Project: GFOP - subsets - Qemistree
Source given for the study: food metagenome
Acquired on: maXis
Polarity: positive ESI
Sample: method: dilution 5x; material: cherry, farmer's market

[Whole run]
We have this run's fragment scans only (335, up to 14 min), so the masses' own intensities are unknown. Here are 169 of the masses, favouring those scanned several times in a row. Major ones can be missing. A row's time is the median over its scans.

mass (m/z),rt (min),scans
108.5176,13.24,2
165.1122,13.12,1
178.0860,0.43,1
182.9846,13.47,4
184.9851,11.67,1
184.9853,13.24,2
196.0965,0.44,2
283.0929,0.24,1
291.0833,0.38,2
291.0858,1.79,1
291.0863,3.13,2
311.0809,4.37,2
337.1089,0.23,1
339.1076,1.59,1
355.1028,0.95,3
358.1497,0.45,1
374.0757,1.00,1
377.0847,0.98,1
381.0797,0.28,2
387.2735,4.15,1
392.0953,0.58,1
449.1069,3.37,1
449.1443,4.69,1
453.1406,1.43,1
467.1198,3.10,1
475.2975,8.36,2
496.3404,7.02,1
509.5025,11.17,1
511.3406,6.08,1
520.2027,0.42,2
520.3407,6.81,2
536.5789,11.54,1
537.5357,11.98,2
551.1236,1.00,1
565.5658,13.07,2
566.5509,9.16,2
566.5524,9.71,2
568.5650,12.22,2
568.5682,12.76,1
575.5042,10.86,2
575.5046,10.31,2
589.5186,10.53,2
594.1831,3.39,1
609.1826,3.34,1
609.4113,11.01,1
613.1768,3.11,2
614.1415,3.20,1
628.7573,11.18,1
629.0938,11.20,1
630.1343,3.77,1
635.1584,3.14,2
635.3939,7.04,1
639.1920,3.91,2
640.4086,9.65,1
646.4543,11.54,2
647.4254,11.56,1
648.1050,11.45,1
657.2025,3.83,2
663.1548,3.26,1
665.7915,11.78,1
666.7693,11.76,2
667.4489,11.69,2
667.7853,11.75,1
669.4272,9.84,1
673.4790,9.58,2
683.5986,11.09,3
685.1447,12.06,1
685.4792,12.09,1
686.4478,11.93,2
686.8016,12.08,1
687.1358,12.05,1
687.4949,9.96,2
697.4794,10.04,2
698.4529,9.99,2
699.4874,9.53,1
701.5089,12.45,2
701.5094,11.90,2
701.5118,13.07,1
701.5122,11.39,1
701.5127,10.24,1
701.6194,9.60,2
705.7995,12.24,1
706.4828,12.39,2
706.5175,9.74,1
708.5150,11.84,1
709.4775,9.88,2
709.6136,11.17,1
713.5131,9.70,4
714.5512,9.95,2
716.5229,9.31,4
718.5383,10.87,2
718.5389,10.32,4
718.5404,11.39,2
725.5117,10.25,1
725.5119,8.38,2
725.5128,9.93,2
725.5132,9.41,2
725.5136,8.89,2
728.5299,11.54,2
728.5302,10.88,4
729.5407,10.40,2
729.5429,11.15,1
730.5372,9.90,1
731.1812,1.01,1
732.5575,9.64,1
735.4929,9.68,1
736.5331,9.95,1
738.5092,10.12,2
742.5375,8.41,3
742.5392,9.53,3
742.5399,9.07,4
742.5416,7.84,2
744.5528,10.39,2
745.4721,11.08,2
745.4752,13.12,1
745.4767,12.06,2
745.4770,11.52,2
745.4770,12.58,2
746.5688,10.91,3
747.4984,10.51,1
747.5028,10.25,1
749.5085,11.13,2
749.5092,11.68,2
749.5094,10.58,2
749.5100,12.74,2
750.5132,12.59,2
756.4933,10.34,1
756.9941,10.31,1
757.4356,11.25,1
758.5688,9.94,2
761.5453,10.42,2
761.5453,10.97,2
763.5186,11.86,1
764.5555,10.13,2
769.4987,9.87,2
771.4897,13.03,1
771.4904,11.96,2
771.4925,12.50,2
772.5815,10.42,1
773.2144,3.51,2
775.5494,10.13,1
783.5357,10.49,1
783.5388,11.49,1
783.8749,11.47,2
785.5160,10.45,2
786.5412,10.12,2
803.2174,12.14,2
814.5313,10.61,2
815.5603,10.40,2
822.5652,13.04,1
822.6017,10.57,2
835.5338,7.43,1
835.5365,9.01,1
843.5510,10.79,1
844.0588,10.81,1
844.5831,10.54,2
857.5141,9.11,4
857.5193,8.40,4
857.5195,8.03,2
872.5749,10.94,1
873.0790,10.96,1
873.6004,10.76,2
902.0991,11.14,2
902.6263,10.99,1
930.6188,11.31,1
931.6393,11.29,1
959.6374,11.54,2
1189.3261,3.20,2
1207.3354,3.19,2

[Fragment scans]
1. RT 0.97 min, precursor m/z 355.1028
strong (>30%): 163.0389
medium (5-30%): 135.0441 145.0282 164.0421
Putatively Chlorogenic Acid (C16H18O9, [M+H]+): O=C(C=Cc1ccc(O)c(O)c1)OC1CC(O)(C(=O)O)CC(O)C1O Alternative with the same formula: Cryptochlorogenic acid (O=C(C=Cc1ccc(O)c(O)c1)OC1C(O)CC(O)(C(=O)O)CC1O).
Annotated peaks: 135.0441 C8H7O2+; 145.0282 C9H5O2+; 163.0389 C9H7O3+ (C7H12O6 lost)

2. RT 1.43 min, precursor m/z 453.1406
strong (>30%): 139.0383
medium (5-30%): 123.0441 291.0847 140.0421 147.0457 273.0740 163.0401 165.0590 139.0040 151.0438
Tentatively Catechin 7-O-glucopyranoside, OCC1OC(Oc2cc(O)c3c(c2)OC(c2ccc(O)c(O)c2)C(O)C3)C(O)C(O)C1O or a related isomer (C21H24O11, [M+H]+). (p = 0.53). Class: Flavonoids.
Annotated peaks: 123.0441 C7H7O2+; 139.0383 C7H7O3+
Structure candidates for C21H24O11 [M+H]+, most likely first: Catechin 7-O-glucopyranoside, OCC1OC(Oc2cc(O)c3c(c2)OC(c2ccc(O)c(O)c2)C(O)C3)C(O)C(O)C1O 0.31; Catechin-5-O-glucoside, OCC1OC(Oc2cc(O)cc3c2CC(O)C(c2ccc(O)c(O)c2)O3)C(O)C(O)C1O 0.17; Catechin 4'-O-glucopyranoside, OCC1OC(Oc2ccc(C3Oc4cc(O)cc(O)c4CC3O)cc2O)C(O)C(O)C1O 0.07; Catechin 3'-glucoside, OCC1OC(Oc2cc(C3Oc4cc(O)cc(O)c4CC3O)ccc2O)C(O)C(O)C1O 0.05; none of these 0.40

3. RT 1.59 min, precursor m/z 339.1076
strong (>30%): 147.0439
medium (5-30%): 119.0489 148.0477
Tentatively 4-P-Coumaroylquinic acid, O=C(C=Cc1ccc(O)cc1)OC1C(O)CC(O)(C(=O)O)CC1O or a related isomer (C16H18O8, [M+H]+). (p = 0.58).
Annotated peaks: 119.0489 C8H7O+; 147.0439 C9H7O2+ (C7H12O6 lost)

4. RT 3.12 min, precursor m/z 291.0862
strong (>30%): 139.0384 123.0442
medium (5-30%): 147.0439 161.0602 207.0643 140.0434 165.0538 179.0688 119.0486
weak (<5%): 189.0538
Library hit: epicatechin; C15H14O6; [M+H]+; Oc1cc(O)c2c(c1)OC(c1ccc(O)c(O)c1)C(O)C2. Ambiguous: 3`,4,4`,5,7-Pentahydroxyflavan (Oc1cc(O)c2c(c1)OC(c1ccc(O)c(O)c1)CC2O) fits too.
Annotated peaks: 119.0486 C8H7O+ (C7H8O5 lost); 123.0442 C7H7O2+ (C8H8O4 lost); 139.0384 C7H7O3+ (C8H8O3 lost); 147.0439 C9H7O2+ (C6H8O4 lost); 161.0602 C10H9O2+ (C5H6O4 lost); 165.0538 C9H9O3+ (C6H6O3 lost); 189.0538 C11H9O3+ (C4H6O3 lost); 207.0643 C11H11O4+ (C4H4O2 lost)

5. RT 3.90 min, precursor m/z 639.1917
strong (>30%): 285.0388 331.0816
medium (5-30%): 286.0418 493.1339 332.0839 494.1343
[M+H]+ of C29H34O16; probably Ombuoside, COc1cc(O)c2c(=O)c(OC3OC(COC4OC(C)C(O)C(O)C4O)C(O)C(O)C3O)c(-c3ccc(OC)c(O)c3)oc2c1 or a near isomer. (p = 0.78). Class: Flavonoids.
Annotated peaks: 285.0388 C15H9O6+; 331.0816 C17H15O7+; 493.1339 C23H25O12+ (C6H10O4 lost)

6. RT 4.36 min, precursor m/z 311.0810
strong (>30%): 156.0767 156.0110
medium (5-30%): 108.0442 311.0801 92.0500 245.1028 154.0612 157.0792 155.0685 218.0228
Likely Sulfadimethoxine, COc1cc(NS(=O)(=O)c2ccc(N)cc2)nc(OC)n1 (C12H14N4O4S, [M+H]+). (p = 0.79). Class: Benzene and substituted derivatives.
Annotated peaks: 92.0500 C6H6N+ from *c1ccc(N)cc1; 108.0442 C6H6NO+; 154.0612 C6H8N3O2+ from *Nc1cc(OC)nc(OC)n1; 156.0110 C6H6NO2S+ from *S(=O)(=O)c1ccc(N)cc1; 156.0767 C6H10N3O2+ from *Nc1cc(OC)nc(OC)n1; 218.0228 C6H8N3O4S+ from *S(=O)(=O)Nc1cc(OC)nc(OC)n1; 245.1028 C12H13N4O2+ (H2O2S lost); 311.0801 C12H15N4O4S+ (precursor)
Structure candidates for C12H14N4O4S [M+H]+, most likely first: Sulfadimethoxine, COc1cc(NS(=O)(=O)c2ccc(N)cc2)nc(OC)n1 0.79; sulphamoprine, COc1cc(OC)nc(NS(=O)(=O)c2ccc(N)cc2)n1 0.09; Sulfadoxine, COc1ncnc(NS(=O)(=O)c2ccc(N)cc2)c1OC 0.05; none of these 0.07

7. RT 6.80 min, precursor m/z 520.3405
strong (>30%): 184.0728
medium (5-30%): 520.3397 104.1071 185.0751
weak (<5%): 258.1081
Lipid: LPC 18:2 (C26H50NO7P, [M+H]+). The chain is known only by its carbons and double bonds.
Annotated peaks: 104.1071 C5H14NO+; 184.0728 C5H15NO4P+; 520.3397 C26H51NO7P+ (precursor)

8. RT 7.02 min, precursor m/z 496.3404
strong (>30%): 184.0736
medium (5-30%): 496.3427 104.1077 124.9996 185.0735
LPC 16:0, C24H50NO7P, [M+H]+; lysophosphatidylcholine by its class-specific fragments. The spectrum gives chain length, not branching or attachment site.
Annotated peaks: 104.1077 C5H14NO+; 124.9996 C2H6O4P+; 184.0736 C5H15NO4P+; 496.3427 C24H51NO7P+ (precursor)

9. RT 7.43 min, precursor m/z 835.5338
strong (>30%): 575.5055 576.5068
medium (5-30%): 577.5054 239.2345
Tentatively the lipid PI 34:2 (C43H79O13P, [M+H]+). (p = 0.64).
Annotated peaks: 575.5055 C37H67O4+; 577.5054 C33H69O7+

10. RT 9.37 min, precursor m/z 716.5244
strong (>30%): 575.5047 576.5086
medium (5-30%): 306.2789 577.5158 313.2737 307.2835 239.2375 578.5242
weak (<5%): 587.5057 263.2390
Level 3: PE 34:2 | C39H74NO8P | [M+H]+. Sum composition; the individual chains are not resolved.
Annotated peaks: 239.2375 C16H31O+; 306.2789 C20H36NO+; 313.2737 C19H37O3+; 575.5047 C37H67O4+ (C2H8NO4P lost); 587.5057 C38H67O4+

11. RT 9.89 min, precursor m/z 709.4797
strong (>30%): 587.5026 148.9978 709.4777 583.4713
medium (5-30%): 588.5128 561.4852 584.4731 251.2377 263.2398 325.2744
Tentatively CCCCCC=CCC=CCCCCCCCC(=O)OC(COC(=O)CCCCCCCCCCCCCC)COP(=O)(O)OCC or a related isomer (C38H71O8P, [M+Na]+). This ion alone may not settle the call. (p = 0.68).
Annotated peaks: 148.9978 C2H7NaO4P+; 251.2377 C17H31O+; 325.2744 C20H37O3+; 587.5026 C36H68NaO4+ (C2H3O4P lost); 709.4777 C38H71NaO8P+ (precursor)

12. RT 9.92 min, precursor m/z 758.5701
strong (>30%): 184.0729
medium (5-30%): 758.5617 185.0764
[M+H]+ of PC 34:2, C42H80NO8P (rule-based lipid annotation).
Annotated peaks: 184.0729 C5H15NO4P+; 758.5617 C42H81NO8P+ (precursor)

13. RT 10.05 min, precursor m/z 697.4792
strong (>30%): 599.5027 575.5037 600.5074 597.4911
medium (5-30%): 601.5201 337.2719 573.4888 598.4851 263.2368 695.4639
Tentatively the lipid PA 36:4 (C39H69O8P, [M+H]+). (p = 0.59).
Annotated peaks: 263.2368 C18H31O+; 337.2719 C21H37O3+; 573.4888 C37H65O4+ (C2H5O4P lost); 575.5037 C37H67O4+ (C2H3O4P lost); 599.5027 C39H67O4+ (H3PO4 lost); 601.5201 C39H69O4+ (HO4P lost)

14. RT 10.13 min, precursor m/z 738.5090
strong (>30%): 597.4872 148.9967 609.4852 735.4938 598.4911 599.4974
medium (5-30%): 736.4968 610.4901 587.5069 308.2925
phosphatidylethanolamine; PE 36:5; C41H72NO8P; [M+H]+. Sum composition; the individual chains are not resolved.
Annotated peaks: 597.4872 C39H65O4+ (C2H8NO4P lost)

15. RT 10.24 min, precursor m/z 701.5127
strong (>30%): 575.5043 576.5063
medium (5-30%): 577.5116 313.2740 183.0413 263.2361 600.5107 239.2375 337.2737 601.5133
Tentatively 1-palmitoyl-2-linoleoyl-glycero-3-phosphoethanol, CCCCCC=CCC=CCCCCCCCC(=O)OC(COC(=O)CCCCCCCCCCCCCCC)COP(=O)(O)OCC or a related isomer (C39H73O8P, [M+H]+). (p = 0.55). Class: Glycerophospholipids.
Annotated peaks: 183.0413 C5H12O5P+; 239.2375 C16H31O+; 263.2361 C18H31O+; 313.2740 C19H37O3+; 337.2737 C21H37O3+; 575.5043 C37H67O4+ (C2H7O4P lost)

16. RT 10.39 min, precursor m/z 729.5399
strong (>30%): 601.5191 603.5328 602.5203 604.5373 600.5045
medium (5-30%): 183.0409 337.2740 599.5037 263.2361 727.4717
Tentatively CCCCCC=CCC=CCCCCCCCC(=O)OC(COC(=O)CCCCCCCCCCCCCCCCC)COP(=O)(O)OCC or a related isomer (C41H77O8P, [M+H]+). (p = 0.63).
Annotated peaks: 183.0409 C5H12O5P+; 263.2361 C18H31O+; 337.2740 C21H37O3+; 599.5037 C39H67O4+; 601.5191 C39H69O4+; 603.5328 C39H71O4+ (C2H7O4P lost)

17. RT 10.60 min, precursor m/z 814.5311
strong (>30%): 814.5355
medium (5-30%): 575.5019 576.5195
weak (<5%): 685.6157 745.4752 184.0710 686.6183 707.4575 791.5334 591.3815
Likely the lipid PE 40:6 (C45H78NO8P, [M+Na]+). This ion alone may not settle the call. (p = 0.73).
Annotated peaks: 591.3815 C34H56O6P+; 745.4752 C41H71NaO8P+ (C4H7N lost); 814.5355 C45H78NNaO8P+ (precursor)

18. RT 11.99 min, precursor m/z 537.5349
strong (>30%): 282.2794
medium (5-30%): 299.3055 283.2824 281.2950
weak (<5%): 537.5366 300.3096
Tentatively N-[2-(hexadecanoylamino)ethyl]hexadecanamide, CCCCCCCCCCCCCCCC(=O)NCCNC(=O)CCCCCCCCCCCCCCC or a related isomer (C34H68N2O2, [M+H]+). (p = 0.68).
Annotated peaks: 281.2950 C18H37N2+; 282.2794 C18H36NO+; 299.3055 C18H39N2O+; 537.5366 C34H69N2O2+ (precursor)

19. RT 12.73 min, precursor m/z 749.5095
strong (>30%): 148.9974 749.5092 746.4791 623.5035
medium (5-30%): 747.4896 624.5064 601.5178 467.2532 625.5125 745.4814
Tentatively CCCCCC=CCC=CCCCCCCCC(=O)OC(COC(=O)CCCCCCCC=CCCCCCCCC)COP(=O)(O)OCC or a related isomer (C41H75O8P, [M+Na]+).

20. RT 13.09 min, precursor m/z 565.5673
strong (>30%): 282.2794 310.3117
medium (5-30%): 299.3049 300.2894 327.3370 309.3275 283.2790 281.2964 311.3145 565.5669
Tentatively N-[2-(hexadecanoylamino)ethyl]octadecanamide, CCCCCCCCCCCCCCCCCC(=O)NCCNC(=O)CCCCCCCCCCCCCCC or a related isomer (C36H72N2O2, [M+H]+). (p = 0.62).
Annotated peaks: 282.2794 C18H36NO+; 299.3049 C18H39N2O+; 300.2894 C18H38NO2+; 309.3275 C20H41N2+; 327.3370 C20H43N2O+; 565.5669 C36H73N2O2+ (precursor)

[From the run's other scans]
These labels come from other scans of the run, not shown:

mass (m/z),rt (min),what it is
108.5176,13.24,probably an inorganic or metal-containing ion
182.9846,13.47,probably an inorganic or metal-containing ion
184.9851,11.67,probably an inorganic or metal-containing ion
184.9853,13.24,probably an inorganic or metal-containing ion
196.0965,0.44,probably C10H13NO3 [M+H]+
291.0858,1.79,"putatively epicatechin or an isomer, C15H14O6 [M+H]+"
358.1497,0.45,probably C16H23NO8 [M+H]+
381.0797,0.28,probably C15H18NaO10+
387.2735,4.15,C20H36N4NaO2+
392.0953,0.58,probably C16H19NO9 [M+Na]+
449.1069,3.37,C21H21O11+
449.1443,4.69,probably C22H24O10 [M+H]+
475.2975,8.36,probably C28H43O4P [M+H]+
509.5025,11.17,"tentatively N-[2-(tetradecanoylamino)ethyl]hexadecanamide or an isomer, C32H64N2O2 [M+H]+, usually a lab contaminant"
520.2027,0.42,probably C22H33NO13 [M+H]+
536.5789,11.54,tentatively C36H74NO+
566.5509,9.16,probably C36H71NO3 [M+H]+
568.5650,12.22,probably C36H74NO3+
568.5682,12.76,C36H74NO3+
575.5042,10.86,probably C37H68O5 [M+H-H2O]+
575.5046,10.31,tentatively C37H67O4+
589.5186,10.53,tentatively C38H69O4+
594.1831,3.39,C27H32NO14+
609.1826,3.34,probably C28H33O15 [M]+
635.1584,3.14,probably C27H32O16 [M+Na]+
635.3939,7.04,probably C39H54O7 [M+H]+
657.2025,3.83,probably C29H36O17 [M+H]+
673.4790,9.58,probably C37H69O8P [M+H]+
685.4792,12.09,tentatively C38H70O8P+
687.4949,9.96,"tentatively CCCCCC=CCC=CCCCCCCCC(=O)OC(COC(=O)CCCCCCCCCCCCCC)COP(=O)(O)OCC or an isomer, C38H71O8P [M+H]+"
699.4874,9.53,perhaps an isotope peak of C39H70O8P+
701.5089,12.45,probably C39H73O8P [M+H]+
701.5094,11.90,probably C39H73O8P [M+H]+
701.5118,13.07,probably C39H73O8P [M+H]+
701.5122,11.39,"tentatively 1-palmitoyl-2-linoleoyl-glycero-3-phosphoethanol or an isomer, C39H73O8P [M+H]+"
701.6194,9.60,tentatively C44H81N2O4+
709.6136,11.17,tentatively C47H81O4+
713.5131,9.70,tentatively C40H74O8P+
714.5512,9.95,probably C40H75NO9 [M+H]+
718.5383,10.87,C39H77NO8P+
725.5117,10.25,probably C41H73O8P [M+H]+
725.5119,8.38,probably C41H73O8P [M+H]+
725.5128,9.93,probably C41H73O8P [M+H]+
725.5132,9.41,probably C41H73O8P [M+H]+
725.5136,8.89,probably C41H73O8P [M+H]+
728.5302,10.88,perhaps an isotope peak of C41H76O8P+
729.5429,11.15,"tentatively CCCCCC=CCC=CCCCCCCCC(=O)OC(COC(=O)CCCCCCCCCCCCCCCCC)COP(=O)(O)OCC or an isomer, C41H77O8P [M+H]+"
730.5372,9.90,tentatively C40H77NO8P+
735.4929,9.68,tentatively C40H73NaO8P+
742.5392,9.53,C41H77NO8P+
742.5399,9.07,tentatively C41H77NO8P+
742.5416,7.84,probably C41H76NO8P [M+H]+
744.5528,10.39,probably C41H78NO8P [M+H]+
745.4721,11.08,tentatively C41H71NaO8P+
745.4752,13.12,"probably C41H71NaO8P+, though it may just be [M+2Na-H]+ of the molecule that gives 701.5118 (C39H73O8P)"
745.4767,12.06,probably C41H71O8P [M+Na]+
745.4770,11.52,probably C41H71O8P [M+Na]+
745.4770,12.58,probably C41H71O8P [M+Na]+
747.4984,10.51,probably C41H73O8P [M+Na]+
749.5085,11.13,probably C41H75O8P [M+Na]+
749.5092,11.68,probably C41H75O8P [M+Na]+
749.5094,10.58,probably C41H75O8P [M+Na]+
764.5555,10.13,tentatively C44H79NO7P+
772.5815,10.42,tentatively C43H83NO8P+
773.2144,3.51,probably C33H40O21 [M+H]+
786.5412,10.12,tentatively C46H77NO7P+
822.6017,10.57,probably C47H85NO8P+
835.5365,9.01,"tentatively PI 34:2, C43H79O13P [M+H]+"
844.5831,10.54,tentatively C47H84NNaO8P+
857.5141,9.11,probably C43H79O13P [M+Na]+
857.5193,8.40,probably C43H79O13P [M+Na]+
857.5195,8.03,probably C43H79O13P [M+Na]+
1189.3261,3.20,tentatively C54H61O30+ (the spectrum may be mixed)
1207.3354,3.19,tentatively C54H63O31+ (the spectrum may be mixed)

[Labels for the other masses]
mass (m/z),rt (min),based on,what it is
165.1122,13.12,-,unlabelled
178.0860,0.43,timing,probably [M+H-H2O]+ of the molecule that gives 196.0965 (C10H13NO3)
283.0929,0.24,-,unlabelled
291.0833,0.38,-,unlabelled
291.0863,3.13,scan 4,"putatively epicatechin or an isomer, C15H14O6 [M+H]+"
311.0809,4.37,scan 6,"likely Sulfadimethoxine, C12H14N4O4S [M+H]+, often an added standard"
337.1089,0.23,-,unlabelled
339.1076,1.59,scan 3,"tentatively 4-P-Coumaroylquinic acid or an isomer, C16H18O8 [M+H]+"
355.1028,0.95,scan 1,"putatively Chlorogenic Acid or an isomer, C16H18O9 [M+H]+"
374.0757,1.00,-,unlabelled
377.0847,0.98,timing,probably [M+Na]+ of the molecule that gives 355.1028 (putatively Chlorogenic Acid or an isomer)
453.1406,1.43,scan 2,"tentatively Catechin 7-O-glucopyranoside or an isomer, C21H24O11 [M+H]+"
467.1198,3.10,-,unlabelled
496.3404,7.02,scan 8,"LPC 16:0, C24H50NO7P [M+H]+"
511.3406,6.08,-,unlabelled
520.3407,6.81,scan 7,"LPC 18:2, C26H50NO7P [M+H]+"
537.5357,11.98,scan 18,"tentatively N-[2-(hexadecanoylamino)ethyl]hexadecanamide or an isomer, C34H68N2O2 [M+H]+, usually a lab contaminant"
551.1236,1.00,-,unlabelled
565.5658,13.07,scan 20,"tentatively N-[2-(hexadecanoylamino)ethyl]octadecanamide or an isomer, C36H72N2O2 [M+H]+, usually a lab contaminant"
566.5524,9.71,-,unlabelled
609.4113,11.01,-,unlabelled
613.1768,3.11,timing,probably [M+H]+ of the molecule that gives 635.1584 (C27H32O16)
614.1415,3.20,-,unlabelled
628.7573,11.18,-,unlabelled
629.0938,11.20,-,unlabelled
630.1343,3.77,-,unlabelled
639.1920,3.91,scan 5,"likely Ombuoside or an isomer, C29H34O16 [M+H]+"
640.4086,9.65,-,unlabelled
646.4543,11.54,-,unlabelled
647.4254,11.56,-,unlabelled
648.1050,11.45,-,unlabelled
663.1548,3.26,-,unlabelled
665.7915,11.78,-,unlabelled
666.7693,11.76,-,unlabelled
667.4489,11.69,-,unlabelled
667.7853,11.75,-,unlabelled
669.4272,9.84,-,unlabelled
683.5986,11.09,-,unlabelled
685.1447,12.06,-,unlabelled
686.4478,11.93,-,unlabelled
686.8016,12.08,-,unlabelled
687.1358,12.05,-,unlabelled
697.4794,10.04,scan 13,"tentatively PA 36:4, C39H69O8P [M+H]+"
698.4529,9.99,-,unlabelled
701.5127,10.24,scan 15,"tentatively 1-palmitoyl-2-linoleoyl-glycero-3-phosphoethanol or an isomer, C39H73O8P [M+H]+"
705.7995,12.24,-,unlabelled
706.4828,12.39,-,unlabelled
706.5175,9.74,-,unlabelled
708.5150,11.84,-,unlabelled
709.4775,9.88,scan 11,"tentatively CCCCCC=CCC=CCCCCCCCC(=O)OC(COC(=O)CCCCCCCCCCCCCC)COP(=O)(O)OCC or an isomer, C38H71O8P [M+Na]+"
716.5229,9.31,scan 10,"PE 34:2, C39H74NO8P [M+H]+"
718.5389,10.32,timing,probably [M+NH4]+ of the molecule that gives 701.5127 (C39H73O8P)
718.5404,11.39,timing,probably [M+NH4]+ of the molecule that gives 701.5122 (C39H73O8P)
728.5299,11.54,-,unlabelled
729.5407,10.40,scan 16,"tentatively CCCCCC=CCC=CCCCCCCCC(=O)OC(COC(=O)CCCCCCCCCCCCCCCCC)COP(=O)(O)OCC or an isomer, C41H77O8P [M+H]+"
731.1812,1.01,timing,probably [2M+Na]+ of the molecule that gives 355.1028 (putatively Chlorogenic Acid or an isomer)
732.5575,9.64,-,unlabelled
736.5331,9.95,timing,probably [M+Na]+ of the molecule that gives 714.5512 (C40H75NO9)
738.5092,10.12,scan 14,"PE 36:5, C41H72NO8P [M+H]+"
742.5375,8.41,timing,probably [M+NH4]+ of the molecule that gives 725.5119 (C41H73O8P)
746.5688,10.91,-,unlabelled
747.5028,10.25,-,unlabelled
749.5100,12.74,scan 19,"tentatively CCCCCC=CCC=CCCCCCCCC(=O)OC(COC(=O)CCCCCCCC=CCCCCCCCC)COP(=O)(O)OCC or an isomer, C41H75O8P [M+Na]+"
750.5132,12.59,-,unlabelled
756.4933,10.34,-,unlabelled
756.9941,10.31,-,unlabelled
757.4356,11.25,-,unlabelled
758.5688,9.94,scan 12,"PC 34:2, C42H80NO8P [M+H]+"
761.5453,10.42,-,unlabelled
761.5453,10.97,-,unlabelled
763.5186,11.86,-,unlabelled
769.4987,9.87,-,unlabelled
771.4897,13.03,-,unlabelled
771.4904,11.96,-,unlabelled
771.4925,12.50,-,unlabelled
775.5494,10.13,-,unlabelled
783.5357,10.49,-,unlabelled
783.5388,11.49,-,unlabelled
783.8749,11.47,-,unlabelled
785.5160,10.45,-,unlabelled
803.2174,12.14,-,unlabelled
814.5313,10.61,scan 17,"likely PE 40:6, C45H78NO8P [M+Na]+"
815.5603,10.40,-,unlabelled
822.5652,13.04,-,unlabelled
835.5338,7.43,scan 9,"tentatively PI 34:2, C43H79O13P [M+H]+"
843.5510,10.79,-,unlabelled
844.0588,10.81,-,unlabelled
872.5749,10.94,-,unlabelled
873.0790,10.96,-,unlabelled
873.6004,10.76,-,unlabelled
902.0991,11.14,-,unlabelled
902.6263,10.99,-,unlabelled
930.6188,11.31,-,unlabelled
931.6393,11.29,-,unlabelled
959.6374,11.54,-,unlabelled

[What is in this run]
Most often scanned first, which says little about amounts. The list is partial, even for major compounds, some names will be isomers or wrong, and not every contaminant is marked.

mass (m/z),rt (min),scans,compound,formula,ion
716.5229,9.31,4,PE 34:2,C39H74NO8P,[M+H]+
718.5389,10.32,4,tentatively 1-palmitoyl-2-linoleoyl-glycero-3-phosphoethanol or an isomer,C39H73O8P,probably [M+NH4]+
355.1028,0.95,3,putatively Chlorogenic Acid or an isomer,C16H18O9,[M+H]+
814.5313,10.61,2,likely PE 40:6,C45H78NO8P,[M+Na]+
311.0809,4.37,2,"likely Sulfadimethoxine, often an added standard",C12H14N4O4S,[M+H]+
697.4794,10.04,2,tentatively PA 36:4,C39H69O8P,[M+H]+
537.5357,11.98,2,"tentatively N-[2-(hexadecanoylamino)ethyl]hexadecanamide or an isomer, usually a lab contaminant",C34H68N2O2,[M+H]+
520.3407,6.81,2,LPC 18:2,C26H50NO7P,[M+H]+
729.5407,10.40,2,tentatively CCCCCC=CCC=CCCCCCCCC(=O)OC(COC(=O)CCCCCCCCCCCCCCCCC)COP(=O)(O)OCC or an isomer,C41H77O8P,[M+H]+
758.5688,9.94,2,PC 34:2,C42H80NO8P,[M+H]+
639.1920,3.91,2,likely Ombuoside or an isomer,C29H34O16,[M+H]+
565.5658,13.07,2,"tentatively N-[2-(hexadecanoylamino)ethyl]octadecanamide or an isomer, usually a lab contaminant",C36H72N2O2,[M+H]+
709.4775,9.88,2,tentatively CCCCCC=CCC=CCCCCCCCC(=O)OC(COC(=O)CCCCCCCCCCCCCC)COP(=O)(O)OCC or an isomer,C38H71O8P,[M+Na]+
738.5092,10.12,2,PE 36:5,C41H72NO8P,[M+H]+
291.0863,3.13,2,putatively epicatechin or an isomer,C15H14O6,[M+H]+
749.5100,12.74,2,tentatively CCCCCC=CCC=CCCCCCCCC(=O)OC(COC(=O)CCCCCCCC=CCCCCCCCC)COP(=O)(O)OCC or an isomer,C41H75O8P,[M+Na]+
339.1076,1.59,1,tentatively 4-P-Coumaroylquinic acid or an isomer,C16H18O8,[M+H]+
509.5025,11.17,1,"tentatively N-[2-(tetradecanoylamino)ethyl]hexadecanamide or an isomer, usually a lab contaminant",C32H64N2O2,[M+H]+
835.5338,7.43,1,tentatively PI 34:2,C43H79O13P,[M+H]+
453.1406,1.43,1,tentatively Catechin 7-O-glucopyranoside or an isomer,C21H24O11,[M+H]+
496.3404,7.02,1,LPC 16:0,C24H50NO7P,[M+H]+